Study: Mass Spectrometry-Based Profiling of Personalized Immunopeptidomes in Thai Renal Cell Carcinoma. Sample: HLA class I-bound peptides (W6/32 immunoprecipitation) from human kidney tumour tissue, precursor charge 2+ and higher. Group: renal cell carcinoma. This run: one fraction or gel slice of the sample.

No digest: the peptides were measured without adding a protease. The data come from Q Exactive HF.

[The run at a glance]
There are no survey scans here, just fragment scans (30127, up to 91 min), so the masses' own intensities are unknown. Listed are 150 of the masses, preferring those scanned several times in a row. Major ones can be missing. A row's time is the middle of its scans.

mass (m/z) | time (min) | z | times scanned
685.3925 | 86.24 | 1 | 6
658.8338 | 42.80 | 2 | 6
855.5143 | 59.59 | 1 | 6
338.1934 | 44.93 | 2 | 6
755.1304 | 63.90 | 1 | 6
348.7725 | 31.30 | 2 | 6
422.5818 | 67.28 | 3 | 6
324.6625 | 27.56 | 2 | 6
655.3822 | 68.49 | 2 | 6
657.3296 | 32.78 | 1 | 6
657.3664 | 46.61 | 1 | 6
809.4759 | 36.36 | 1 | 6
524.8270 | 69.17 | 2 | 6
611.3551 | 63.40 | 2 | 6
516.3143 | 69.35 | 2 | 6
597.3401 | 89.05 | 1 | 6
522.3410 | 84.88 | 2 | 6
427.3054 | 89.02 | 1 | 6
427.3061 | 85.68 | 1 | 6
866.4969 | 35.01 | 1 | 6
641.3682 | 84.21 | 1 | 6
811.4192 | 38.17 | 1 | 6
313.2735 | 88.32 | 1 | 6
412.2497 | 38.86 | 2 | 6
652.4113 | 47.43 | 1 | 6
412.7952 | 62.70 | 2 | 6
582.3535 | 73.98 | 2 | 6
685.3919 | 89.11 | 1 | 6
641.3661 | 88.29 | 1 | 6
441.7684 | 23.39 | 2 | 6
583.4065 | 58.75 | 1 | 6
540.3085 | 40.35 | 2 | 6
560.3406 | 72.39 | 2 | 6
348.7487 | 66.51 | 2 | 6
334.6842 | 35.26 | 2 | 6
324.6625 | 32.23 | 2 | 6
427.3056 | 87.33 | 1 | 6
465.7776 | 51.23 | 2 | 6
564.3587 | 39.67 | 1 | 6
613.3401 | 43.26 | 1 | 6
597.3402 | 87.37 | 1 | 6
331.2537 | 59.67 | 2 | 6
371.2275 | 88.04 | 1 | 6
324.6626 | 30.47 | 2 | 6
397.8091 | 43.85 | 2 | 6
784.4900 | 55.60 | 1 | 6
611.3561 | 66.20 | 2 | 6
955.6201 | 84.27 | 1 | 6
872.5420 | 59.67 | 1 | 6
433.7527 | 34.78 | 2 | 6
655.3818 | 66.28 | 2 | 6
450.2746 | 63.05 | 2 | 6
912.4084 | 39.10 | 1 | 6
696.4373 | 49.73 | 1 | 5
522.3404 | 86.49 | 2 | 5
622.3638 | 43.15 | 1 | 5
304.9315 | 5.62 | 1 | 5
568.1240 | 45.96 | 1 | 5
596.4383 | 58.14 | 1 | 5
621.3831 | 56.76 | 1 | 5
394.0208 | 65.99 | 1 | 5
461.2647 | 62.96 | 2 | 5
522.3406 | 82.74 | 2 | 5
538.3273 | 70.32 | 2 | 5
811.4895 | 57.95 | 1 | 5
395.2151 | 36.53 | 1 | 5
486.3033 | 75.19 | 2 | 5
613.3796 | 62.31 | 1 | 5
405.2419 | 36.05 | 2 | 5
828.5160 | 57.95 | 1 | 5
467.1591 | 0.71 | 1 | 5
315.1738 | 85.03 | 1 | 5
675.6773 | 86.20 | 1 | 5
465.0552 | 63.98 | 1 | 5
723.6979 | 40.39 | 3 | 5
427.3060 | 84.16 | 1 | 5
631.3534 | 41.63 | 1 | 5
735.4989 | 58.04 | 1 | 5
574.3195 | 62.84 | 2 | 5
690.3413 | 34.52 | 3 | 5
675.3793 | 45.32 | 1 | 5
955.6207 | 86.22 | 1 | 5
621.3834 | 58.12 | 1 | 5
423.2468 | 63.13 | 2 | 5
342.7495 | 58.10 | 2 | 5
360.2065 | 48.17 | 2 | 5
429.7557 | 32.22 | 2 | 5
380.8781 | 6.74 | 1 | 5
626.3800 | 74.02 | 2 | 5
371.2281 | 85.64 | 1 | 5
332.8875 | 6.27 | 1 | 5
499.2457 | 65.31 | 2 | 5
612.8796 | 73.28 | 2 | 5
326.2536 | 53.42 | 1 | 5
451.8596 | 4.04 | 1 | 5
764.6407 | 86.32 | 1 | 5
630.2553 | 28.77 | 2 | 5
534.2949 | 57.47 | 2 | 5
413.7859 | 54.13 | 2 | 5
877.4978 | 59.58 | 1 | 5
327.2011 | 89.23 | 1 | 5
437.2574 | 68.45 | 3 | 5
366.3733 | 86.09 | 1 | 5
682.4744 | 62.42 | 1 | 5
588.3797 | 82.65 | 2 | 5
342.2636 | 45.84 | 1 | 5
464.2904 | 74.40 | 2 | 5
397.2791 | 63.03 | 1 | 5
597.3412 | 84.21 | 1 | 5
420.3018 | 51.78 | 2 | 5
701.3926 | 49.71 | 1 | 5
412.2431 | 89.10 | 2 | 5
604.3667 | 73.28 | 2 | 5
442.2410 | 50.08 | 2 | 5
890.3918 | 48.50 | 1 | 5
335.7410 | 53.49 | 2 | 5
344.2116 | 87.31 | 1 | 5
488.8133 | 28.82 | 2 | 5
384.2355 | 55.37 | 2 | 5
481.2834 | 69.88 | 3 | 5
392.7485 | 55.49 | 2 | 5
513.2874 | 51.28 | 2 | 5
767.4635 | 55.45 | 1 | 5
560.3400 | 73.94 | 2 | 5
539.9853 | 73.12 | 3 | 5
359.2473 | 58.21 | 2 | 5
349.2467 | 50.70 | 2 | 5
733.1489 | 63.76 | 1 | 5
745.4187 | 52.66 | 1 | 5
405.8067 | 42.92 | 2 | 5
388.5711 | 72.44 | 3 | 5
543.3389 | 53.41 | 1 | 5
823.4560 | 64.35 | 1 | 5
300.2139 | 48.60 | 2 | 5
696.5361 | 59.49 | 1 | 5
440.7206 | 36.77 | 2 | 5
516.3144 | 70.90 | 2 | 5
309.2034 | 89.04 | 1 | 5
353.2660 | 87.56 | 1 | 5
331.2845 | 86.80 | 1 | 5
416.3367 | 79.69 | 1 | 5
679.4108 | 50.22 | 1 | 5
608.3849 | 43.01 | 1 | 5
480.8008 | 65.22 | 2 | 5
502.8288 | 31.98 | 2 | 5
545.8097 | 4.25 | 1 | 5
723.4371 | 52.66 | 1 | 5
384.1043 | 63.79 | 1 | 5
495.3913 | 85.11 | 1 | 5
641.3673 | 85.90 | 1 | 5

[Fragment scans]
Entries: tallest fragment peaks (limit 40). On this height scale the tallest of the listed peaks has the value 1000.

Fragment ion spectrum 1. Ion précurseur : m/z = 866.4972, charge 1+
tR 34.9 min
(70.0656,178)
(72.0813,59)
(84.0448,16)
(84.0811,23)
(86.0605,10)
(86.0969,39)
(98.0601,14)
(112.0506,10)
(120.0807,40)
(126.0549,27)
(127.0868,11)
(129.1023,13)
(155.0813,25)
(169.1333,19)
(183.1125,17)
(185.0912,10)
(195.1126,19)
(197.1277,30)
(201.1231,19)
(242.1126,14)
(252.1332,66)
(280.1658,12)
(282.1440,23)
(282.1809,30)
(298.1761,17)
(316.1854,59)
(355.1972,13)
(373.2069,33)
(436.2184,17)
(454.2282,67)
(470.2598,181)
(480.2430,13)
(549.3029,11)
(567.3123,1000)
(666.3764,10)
Fragment matches: y3 +PSL = 316.1854 | y4 +G = 373.2069 | y5 +P = 470.2598 | y6 +P = 567.3123 | y7 +V = 666.3764 | b2 +VT = 201.1231 | y3-H2O = 298.1761 | y4-H2O = 355.1972 | y6-H2O = 549.3029 | internal PG-CO = 127.0868 | internal PG = 155.0813 | internal VP-CO = 169.1333 | internal PS = 185.0912 | internal PP = 195.1126 | internal VP = 197.1277 | internal GPS = 242.1126 | internal PPG = 252.1332 | internal PPGPS = 436.2184 | immonium P = 70.0656 | immonium V = 72.0813 | immonium L/I = 86.0969
Rank 1: VTVPPGPSL
Estimated confidence: very high, 99%
Source protein: Putative PIP5K1A and PSMD4-like protein (PIPSL, A2A3N6) (or a close relative)

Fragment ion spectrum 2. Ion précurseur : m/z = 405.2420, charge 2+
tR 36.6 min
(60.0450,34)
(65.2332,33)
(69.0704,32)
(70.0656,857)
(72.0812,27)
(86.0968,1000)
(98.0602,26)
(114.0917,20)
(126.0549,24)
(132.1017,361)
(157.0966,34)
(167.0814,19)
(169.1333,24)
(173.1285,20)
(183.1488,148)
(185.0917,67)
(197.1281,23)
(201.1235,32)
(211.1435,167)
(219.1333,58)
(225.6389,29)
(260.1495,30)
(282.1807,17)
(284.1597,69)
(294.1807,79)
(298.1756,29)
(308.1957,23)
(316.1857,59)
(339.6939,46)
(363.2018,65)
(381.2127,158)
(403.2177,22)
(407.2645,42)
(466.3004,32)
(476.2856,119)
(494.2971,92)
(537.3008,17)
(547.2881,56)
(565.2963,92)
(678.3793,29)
Fragment matches: y1 +I = 132.1017 | y2 +S = 219.1333 | y3 +P = 316.1857 | y4 +S = 403.2177 | b2 +IP = 211.1435 | b3 +P = 308.1957 | b4 +V = 407.2645 | b5 +S = 494.2971 | b7 +PS = 678.3793 | y1-H2O = 114.0917 | y2-H2O = 201.1235 | y3-H2O = 298.1756 | b5-H2O = 476.2856 | a2 = 183.1488 | a5 = 466.3004 | internal SP-CO = 157.0966 | internal SP-H2O = 167.0814 | internal PV-CO = 169.1333 | internal SP = 185.0917 | internal PV = 197.1281 | internal PVS = 284.1597 | internal PPV = 294.1807 | internal PPVS = 381.2127 | internal PPVSPS = 565.2963 | immonium S = 60.0450 | immonium P = 70.0656 | immonium V = 72.0812 | immonium L/I = 86.0968
Rank 1: IPPVSPSI
Estimated confidence: high, 90%
Not ruled out: PPLVSPSL (very low, 5%)
More than one sequence is compatible with the scan.
Source protein: Arrestin domain-containing protein 3 (ARRDC3, Q96B67)

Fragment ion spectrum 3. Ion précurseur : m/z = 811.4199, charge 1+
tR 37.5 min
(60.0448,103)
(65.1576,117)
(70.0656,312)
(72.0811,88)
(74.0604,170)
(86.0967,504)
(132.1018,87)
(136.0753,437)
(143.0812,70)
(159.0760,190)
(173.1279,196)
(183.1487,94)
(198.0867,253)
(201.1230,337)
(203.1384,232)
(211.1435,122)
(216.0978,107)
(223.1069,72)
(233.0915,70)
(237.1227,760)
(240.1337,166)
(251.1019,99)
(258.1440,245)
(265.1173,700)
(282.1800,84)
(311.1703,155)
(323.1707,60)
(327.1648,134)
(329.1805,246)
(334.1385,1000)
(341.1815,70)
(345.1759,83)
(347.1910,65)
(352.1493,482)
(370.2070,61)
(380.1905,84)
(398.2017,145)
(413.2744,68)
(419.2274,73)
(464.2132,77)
Fragment matches: y1 +L = 132.1018 | y2 +A = 203.1384 | y4 +GS = 347.1910 | b2 +TY = 265.1173 | b3 +S = 352.1493 | y4-H2O = 329.1805 | a1 = 74.0604 | a2 = 237.1227 | internal SA = 159.0760 | internal SL-CO = 173.1279 | internal GSA-H2O = 198.0867 | internal SL = 201.1230 | internal GSA = 216.0978 | internal YS-CO = 223.1069 | internal YS-H2O = 233.0915 | internal SLG-H2O = 240.1337 | internal YS = 251.1019 | internal SLG = 258.1440 | internal SLGS = 345.1759 | immonium S = 60.0448 | immonium L/I = 86.0967 | immonium Y = 136.0753
Rank 1: TYSLGSAL
Estimated confidence: high, 95%
Not ruled out: YTSLGASI (very low, 5%)
More than one sequence is compatible with the scan.
Source protein: Vimentin (VIM, P08670)

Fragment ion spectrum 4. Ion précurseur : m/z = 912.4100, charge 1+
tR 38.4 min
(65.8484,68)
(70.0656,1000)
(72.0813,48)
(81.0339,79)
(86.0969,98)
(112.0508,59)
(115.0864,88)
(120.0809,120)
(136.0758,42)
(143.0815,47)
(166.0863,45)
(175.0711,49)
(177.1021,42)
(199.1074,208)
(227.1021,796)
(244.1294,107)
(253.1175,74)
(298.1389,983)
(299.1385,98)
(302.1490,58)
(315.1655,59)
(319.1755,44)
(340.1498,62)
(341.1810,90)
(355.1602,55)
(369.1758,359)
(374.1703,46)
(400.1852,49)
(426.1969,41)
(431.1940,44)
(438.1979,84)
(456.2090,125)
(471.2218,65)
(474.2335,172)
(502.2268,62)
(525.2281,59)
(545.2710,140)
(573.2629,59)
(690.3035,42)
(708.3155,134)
Fragment matches: y1 +F = 166.0863 | y2 +S = 253.1175 | y3 +S = 340.1498 | y7 = 708.3155 | b3 +GFP = 302.1490 | b4 +E = 431.1940 | b5 +A = 502.2268 | b6 +A = 573.2629 | y7-H2O = 690.3035 | a2 = 177.1021 | a5 = 474.2335 | a6 = 545.2710 | internal PEA = 298.1389 | internal PEAA = 369.1758 | internal FPE = 374.1703 | internal PEAAS = 456.2090 | immonium P = 70.0656 | immonium F = 120.0809
Rank 1: GFPEAASSF
Estimated confidence: very high, 99%
Source protein: Sterol carrier protein 2 (SCP2, P22307)

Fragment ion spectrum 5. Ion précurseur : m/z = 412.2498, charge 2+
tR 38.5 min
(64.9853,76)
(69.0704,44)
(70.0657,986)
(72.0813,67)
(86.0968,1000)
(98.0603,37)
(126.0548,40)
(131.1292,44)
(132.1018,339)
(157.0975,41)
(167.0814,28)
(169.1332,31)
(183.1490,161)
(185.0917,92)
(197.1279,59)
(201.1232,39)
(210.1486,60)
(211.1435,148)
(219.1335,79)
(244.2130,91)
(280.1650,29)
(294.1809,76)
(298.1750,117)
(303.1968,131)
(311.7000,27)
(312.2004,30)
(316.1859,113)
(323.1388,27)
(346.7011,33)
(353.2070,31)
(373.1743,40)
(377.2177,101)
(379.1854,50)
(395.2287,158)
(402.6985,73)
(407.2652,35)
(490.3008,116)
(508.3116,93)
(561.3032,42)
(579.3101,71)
Fragment matches: y1 +I = 132.1018 | y2 +S = 219.1335 | y3 +P = 316.1859 | b2 +IP = 211.1435 | b4 +PV = 407.2652 | b5 +T = 508.3116 | y2-H2O = 201.1232 | y3-H2O = 298.1750 | b5-H2O = 490.3008 | a2 = 183.1490 | internal PS-CO = 157.0975 | internal PS-H2O = 167.0814 | internal PV-CO = 169.1332 | internal PS = 185.0917 | internal PV = 197.1279 | internal PPV = 294.1809 | internal PPVT = 395.2287 | internal PPVTPS = 579.3101 | immonium P = 70.0657 | immonium V = 72.0813 | immonium L/I = 86.0968
Rank 1: IPPVTPSI
Estimated confidence: very high, 99%
Source protein: Arrestin domain-containing protein 4 (ARRDC4, Q8NCT1)

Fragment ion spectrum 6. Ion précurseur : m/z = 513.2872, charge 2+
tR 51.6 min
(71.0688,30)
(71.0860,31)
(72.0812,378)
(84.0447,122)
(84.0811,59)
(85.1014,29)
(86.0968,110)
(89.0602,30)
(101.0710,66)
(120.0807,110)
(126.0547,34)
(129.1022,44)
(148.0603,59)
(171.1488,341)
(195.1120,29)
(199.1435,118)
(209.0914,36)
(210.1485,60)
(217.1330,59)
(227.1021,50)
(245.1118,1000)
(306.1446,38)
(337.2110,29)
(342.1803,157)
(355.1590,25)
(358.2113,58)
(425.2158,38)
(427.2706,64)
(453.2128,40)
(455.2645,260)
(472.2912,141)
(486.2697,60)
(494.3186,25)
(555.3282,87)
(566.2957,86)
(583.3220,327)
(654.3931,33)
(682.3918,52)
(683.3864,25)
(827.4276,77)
Fragment matches: y1 +E = 148.0603 | y2 +P = 245.1118 | b2 +PP = 195.1120 | b5 +PPP = 486.2697 | b6 +P = 583.3220 | b7 +V = 682.3918 | y2-H2O = 227.1021 | a6 = 555.3282 | a7 = 654.3931 | internal VV-CO = 171.1488 | internal VV = 199.1435 | immonium V = 72.0812 | immonium E-H2O = 84.0447
Rank 1: PPPPPPVVPE
Estimated confidence: very high, 99%
Source protein: Zinc finger protein 628 (ZNF628, Q5EBL2)

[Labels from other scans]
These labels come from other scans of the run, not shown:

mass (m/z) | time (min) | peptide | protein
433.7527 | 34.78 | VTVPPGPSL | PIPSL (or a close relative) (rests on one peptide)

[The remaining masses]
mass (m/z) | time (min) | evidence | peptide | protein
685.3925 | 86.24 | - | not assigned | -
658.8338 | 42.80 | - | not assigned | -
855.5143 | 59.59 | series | likely an ethoxylated polymer, one of a series 44.026 Da apart in neutral mass | -
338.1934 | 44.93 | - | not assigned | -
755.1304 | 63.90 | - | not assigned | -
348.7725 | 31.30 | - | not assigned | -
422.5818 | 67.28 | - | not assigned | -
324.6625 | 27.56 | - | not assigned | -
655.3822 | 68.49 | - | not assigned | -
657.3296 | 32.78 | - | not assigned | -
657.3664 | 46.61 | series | likely an ethoxylated polymer, one of a series 44.026 Da apart in neutral mass | -
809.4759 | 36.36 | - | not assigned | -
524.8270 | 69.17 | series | likely an ethoxylated polymer, one of a series 44.026 Da apart in neutral mass | -
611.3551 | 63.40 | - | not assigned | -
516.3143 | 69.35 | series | likely an ethoxylated polymer, one of a series 44.026 Da apart in neutral mass | -
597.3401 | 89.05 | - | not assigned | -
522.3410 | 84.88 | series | likely an ethoxylated polymer, one of a series 44.026 Da apart in neutral mass | -
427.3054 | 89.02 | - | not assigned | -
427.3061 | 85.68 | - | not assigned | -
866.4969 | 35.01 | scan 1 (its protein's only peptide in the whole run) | VTVPPGPSL | PIPSL (or a close relative) (rests on one peptide)
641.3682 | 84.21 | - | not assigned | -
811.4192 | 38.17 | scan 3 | TYSLGSAL | VIM
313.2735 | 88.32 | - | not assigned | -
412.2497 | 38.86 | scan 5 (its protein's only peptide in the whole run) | IPPVTPSI | ARRDC4 (rests on one peptide)
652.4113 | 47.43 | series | likely an ethoxylated polymer, one of a series 44.026 Da apart in neutral mass | -
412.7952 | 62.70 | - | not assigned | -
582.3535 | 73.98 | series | likely an ethoxylated polymer, one of a series 44.026 Da apart in neutral mass | -
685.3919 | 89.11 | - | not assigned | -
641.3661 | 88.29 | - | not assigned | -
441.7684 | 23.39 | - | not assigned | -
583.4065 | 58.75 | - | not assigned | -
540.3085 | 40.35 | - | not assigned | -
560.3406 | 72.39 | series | likely an ethoxylated polymer, one of a series 44.026 Da apart in neutral mass | -
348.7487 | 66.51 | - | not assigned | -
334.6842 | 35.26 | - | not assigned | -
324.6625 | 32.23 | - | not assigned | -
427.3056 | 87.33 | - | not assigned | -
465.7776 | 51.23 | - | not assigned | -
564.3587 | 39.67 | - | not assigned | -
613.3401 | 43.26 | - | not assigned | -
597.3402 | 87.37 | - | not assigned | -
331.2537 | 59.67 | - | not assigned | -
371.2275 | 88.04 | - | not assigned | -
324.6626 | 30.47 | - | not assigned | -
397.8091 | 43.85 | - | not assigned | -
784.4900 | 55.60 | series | likely an ethoxylated polymer, one of a series 44.026 Da apart in neutral mass | -
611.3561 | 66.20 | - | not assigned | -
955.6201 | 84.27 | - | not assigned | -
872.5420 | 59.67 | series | likely an ethoxylated polymer, one of a series 44.026 Da apart in neutral mass | -
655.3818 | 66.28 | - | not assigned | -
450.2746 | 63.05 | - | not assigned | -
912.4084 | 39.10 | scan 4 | GFPEAASSF | SCP2
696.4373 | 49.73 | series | likely an ethoxylated polymer, one of a series 44.026 Da apart in neutral mass | -
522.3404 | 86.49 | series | likely an ethoxylated polymer, one of a series 44.026 Da apart in neutral mass | -
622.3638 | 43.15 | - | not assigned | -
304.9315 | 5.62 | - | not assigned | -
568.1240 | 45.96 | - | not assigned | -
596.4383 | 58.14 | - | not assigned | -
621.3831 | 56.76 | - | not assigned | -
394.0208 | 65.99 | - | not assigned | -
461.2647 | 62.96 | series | likely an ethoxylated polymer, one of a series 44.026 Da apart in neutral mass | -
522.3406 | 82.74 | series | likely an ethoxylated polymer, one of a series 44.026 Da apart in neutral mass | -
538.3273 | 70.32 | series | likely an ethoxylated polymer, one of a series 44.026 Da apart in neutral mass | -
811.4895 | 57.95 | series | likely an ethoxylated polymer, one of a series 44.026 Da apart in neutral mass | -
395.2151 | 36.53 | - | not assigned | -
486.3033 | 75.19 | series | likely an ethoxylated polymer, one of a series 44.026 Da apart in neutral mass | -
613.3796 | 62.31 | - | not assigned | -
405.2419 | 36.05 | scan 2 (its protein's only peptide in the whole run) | IPPVSPSI | ARRDC3 (rests on one peptide)
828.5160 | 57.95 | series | likely an ethoxylated polymer, one of a series 44.026 Da apart in neutral mass | -
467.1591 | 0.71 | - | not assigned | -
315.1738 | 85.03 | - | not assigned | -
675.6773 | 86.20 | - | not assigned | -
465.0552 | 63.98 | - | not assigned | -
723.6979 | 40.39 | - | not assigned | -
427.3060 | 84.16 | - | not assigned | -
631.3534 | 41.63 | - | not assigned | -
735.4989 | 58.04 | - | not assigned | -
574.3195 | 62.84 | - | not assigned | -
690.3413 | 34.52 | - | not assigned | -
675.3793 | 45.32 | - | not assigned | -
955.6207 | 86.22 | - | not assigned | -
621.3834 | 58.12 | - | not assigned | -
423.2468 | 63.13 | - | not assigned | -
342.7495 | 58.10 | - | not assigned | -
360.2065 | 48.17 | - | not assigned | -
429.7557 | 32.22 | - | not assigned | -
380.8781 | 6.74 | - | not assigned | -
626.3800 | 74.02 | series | likely an ethoxylated polymer, one of a series 44.026 Da apart in neutral mass | -
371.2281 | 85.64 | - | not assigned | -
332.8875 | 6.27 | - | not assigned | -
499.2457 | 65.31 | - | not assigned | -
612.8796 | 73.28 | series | likely an ethoxylated polymer, one of a series 44.026 Da apart in neutral mass | -
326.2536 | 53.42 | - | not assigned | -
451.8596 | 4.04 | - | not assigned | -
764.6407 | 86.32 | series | likely an ethoxylated polymer, one of a series 44.026 Da apart in neutral mass | -
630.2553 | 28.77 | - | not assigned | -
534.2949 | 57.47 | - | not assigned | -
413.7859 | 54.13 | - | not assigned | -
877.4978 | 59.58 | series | likely an ethoxylated polymer, one of a series 44.026 Da apart in neutral mass | -
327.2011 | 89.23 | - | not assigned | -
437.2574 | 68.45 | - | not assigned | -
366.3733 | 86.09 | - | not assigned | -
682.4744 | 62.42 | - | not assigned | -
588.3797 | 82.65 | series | likely an ethoxylated polymer, one of a series 44.026 Da apart in neutral mass | -
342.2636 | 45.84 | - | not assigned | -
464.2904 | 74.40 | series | likely an ethoxylated polymer, one of a series 44.026 Da apart in neutral mass | -
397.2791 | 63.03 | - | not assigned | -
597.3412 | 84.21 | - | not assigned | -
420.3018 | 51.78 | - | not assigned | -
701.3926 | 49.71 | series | likely an ethoxylated polymer, one of a series 44.026 Da apart in neutral mass | -
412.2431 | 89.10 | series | likely an ethoxylated polymer, one of a series 44.026 Da apart in neutral mass | -
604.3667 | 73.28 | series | likely an ethoxylated polymer, one of a series 44.026 Da apart in neutral mass | -
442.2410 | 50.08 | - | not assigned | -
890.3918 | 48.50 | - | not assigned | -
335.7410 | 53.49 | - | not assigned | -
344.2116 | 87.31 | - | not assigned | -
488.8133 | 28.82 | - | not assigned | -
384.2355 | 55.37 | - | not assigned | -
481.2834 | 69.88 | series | likely an ethoxylated polymer, one of a series 44.026 Da apart in neutral mass | -
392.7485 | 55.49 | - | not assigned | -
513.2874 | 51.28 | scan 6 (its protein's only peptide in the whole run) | PPPPPPVVPE | ZNF628 (rests on one peptide)
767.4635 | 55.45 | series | likely an ethoxylated polymer, one of a series 44.026 Da apart in neutral mass | -
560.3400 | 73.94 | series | likely an ethoxylated polymer, one of a series 44.026 Da apart in neutral mass | -
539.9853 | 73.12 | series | likely an ethoxylated polymer, one of a series 44.026 Da apart in neutral mass | -
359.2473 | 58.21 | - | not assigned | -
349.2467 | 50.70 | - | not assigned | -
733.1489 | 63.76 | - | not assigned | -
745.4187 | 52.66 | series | likely an ethoxylated polymer, one of a series 44.026 Da apart in neutral mass | -
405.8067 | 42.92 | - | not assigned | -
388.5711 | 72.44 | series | likely an ethoxylated polymer, one of a series 44.026 Da apart in neutral mass | -
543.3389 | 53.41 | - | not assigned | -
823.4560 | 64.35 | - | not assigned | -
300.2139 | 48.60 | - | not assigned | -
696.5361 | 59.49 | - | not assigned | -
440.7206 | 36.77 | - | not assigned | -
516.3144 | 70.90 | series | likely an ethoxylated polymer, one of a series 44.026 Da apart in neutral mass | -
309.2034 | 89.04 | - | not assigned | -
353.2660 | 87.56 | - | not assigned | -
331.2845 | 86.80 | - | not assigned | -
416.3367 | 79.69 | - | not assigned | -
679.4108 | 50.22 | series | likely an ethoxylated polymer, one of a series 44.026 Da apart in neutral mass | -
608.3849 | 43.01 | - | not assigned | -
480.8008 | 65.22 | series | likely an ethoxylated polymer, one of a series 44.026 Da apart in neutral mass | -
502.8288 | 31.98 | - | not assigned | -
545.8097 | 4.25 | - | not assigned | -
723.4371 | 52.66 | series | likely an ethoxylated polymer, one of a series 44.026 Da apart in neutral mass | -
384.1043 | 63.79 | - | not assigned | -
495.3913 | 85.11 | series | likely an ethoxylated polymer, one of a series 44.026 Da apart in neutral mass | -
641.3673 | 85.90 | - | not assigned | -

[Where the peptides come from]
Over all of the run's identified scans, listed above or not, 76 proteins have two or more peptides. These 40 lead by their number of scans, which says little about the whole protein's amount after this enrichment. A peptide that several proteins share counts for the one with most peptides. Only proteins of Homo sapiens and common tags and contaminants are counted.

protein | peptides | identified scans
Beta-casein (CSN2, P02666, Bos taurus), a common contaminant | 18 | 26
Nesprin-2 (SYNE2, Q8WXH0) | 7 | 14
Neuroblast differentiation-associated protein AHNAK (AHNAK, Q09666) | 9 | 12
Perilipin-2 (PLIN2, Q99541) | 4 | 10
Protein BTG1 (BTG1, P62324) (or a close relative) | 2 | 10
Heat shock cognate 71 kDa protein (HSPA8, P11142) | 4 | 9
Eukaryotic translation initiation factor 3 subunit C-like protein (EIF3CL, B5ME19) (or a close relative) | 2 | 9
Sterol carrier protein 2 (SCP2, P22307) | 2 | 9
DAZ-associated protein 2 (DAZAP2, Q15038) | 2 | 7
Plasmanylethanolamine desaturase 1 (PEDS1, A5PLL7) | 2 | 7
Aryl hydrocarbon receptor (AHR, P35869) | 2 | 7
Keratin, type I cytoskeletal 18 (KRT18, P05783) | 2 | 6
Protein NDRG1 (NDRG1, Q92597) | 2 | 6
Catenin alpha-1 (CTNNA1, P35221) | 3 | 5
Myosin-9 (MYH9, P35579) | 3 | 5
Alpha-S1-casein (CSN1S1, P02662, Bos taurus), a common contaminant | 3 | 5
Protein diaphanous homolog 1 (DIAPH1, O60610) | 2 | 5
Ankyrin-2 (ANK2, Q01484) | 2 | 5
Protein flightless-1 homolog (FLII, Q13045) | 2 | 5
KH domain-containing RNA-binding protein QKI (QKI, Q96PU8) | 2 | 5
Cysteine-rich protein 2 (CRIP2, P52943) | 2 | 5
Serine/threonine-protein kinase WNK1 (WNK1, Q9H4A3) | 4 | 4
Disabled homolog 2 (DAB2, P98082) | 3 | 4
Keratin, type II cytoskeletal 8 (KRT8, P05787) | 3 | 4
Nardilysin (NRDC, O43847) | 2 | 4
Proliferating cell nuclear antigen (PCNA, P12004) | 2 | 4
Junction plakoglobin (JUP, P14923) | 2 | 4
Vacuolar protein sorting-associated protein 45 (VPS45, Q9NRW7) | 2 | 4
Vimentin (VIM, P08670) | 2 | 4
A-kinase anchor protein 1, mitochondrial (AKAP1, Q92667) | 2 | 4
Serine-protein kinase ATM (ATM, Q13315) | 2 | 4
U5 small nuclear ribonucleoprotein 200 kDa helicase (SNRNP200, O75643) | 2 | 4
Mortality factor 4-like protein 1 (MORF4L1, Q9UBU8) | 2 | 4
Pre-mRNA-processing-splicing factor 8 (PRPF8, Q6P2Q9) | 2 | 3
Rho-associated protein kinase 2 (ROCK2, O75116) | 2 | 3
Glyceraldehyde-3-phosphate dehydrogenase (GAPDH, P04406) | 2 | 3
Kinectin (KTN1, Q86UP2) | 2 | 3
Structural maintenance of chromosomes flexible hinge domain-containing protein 1 (SMCHD1, A6NHR9) | 2 | 3
ADP-ribosylation factor 1 (ARF1, P84077) (or a close relative) | 2 | 3
Filamin-B (FLNB, O75369) | 2 | 3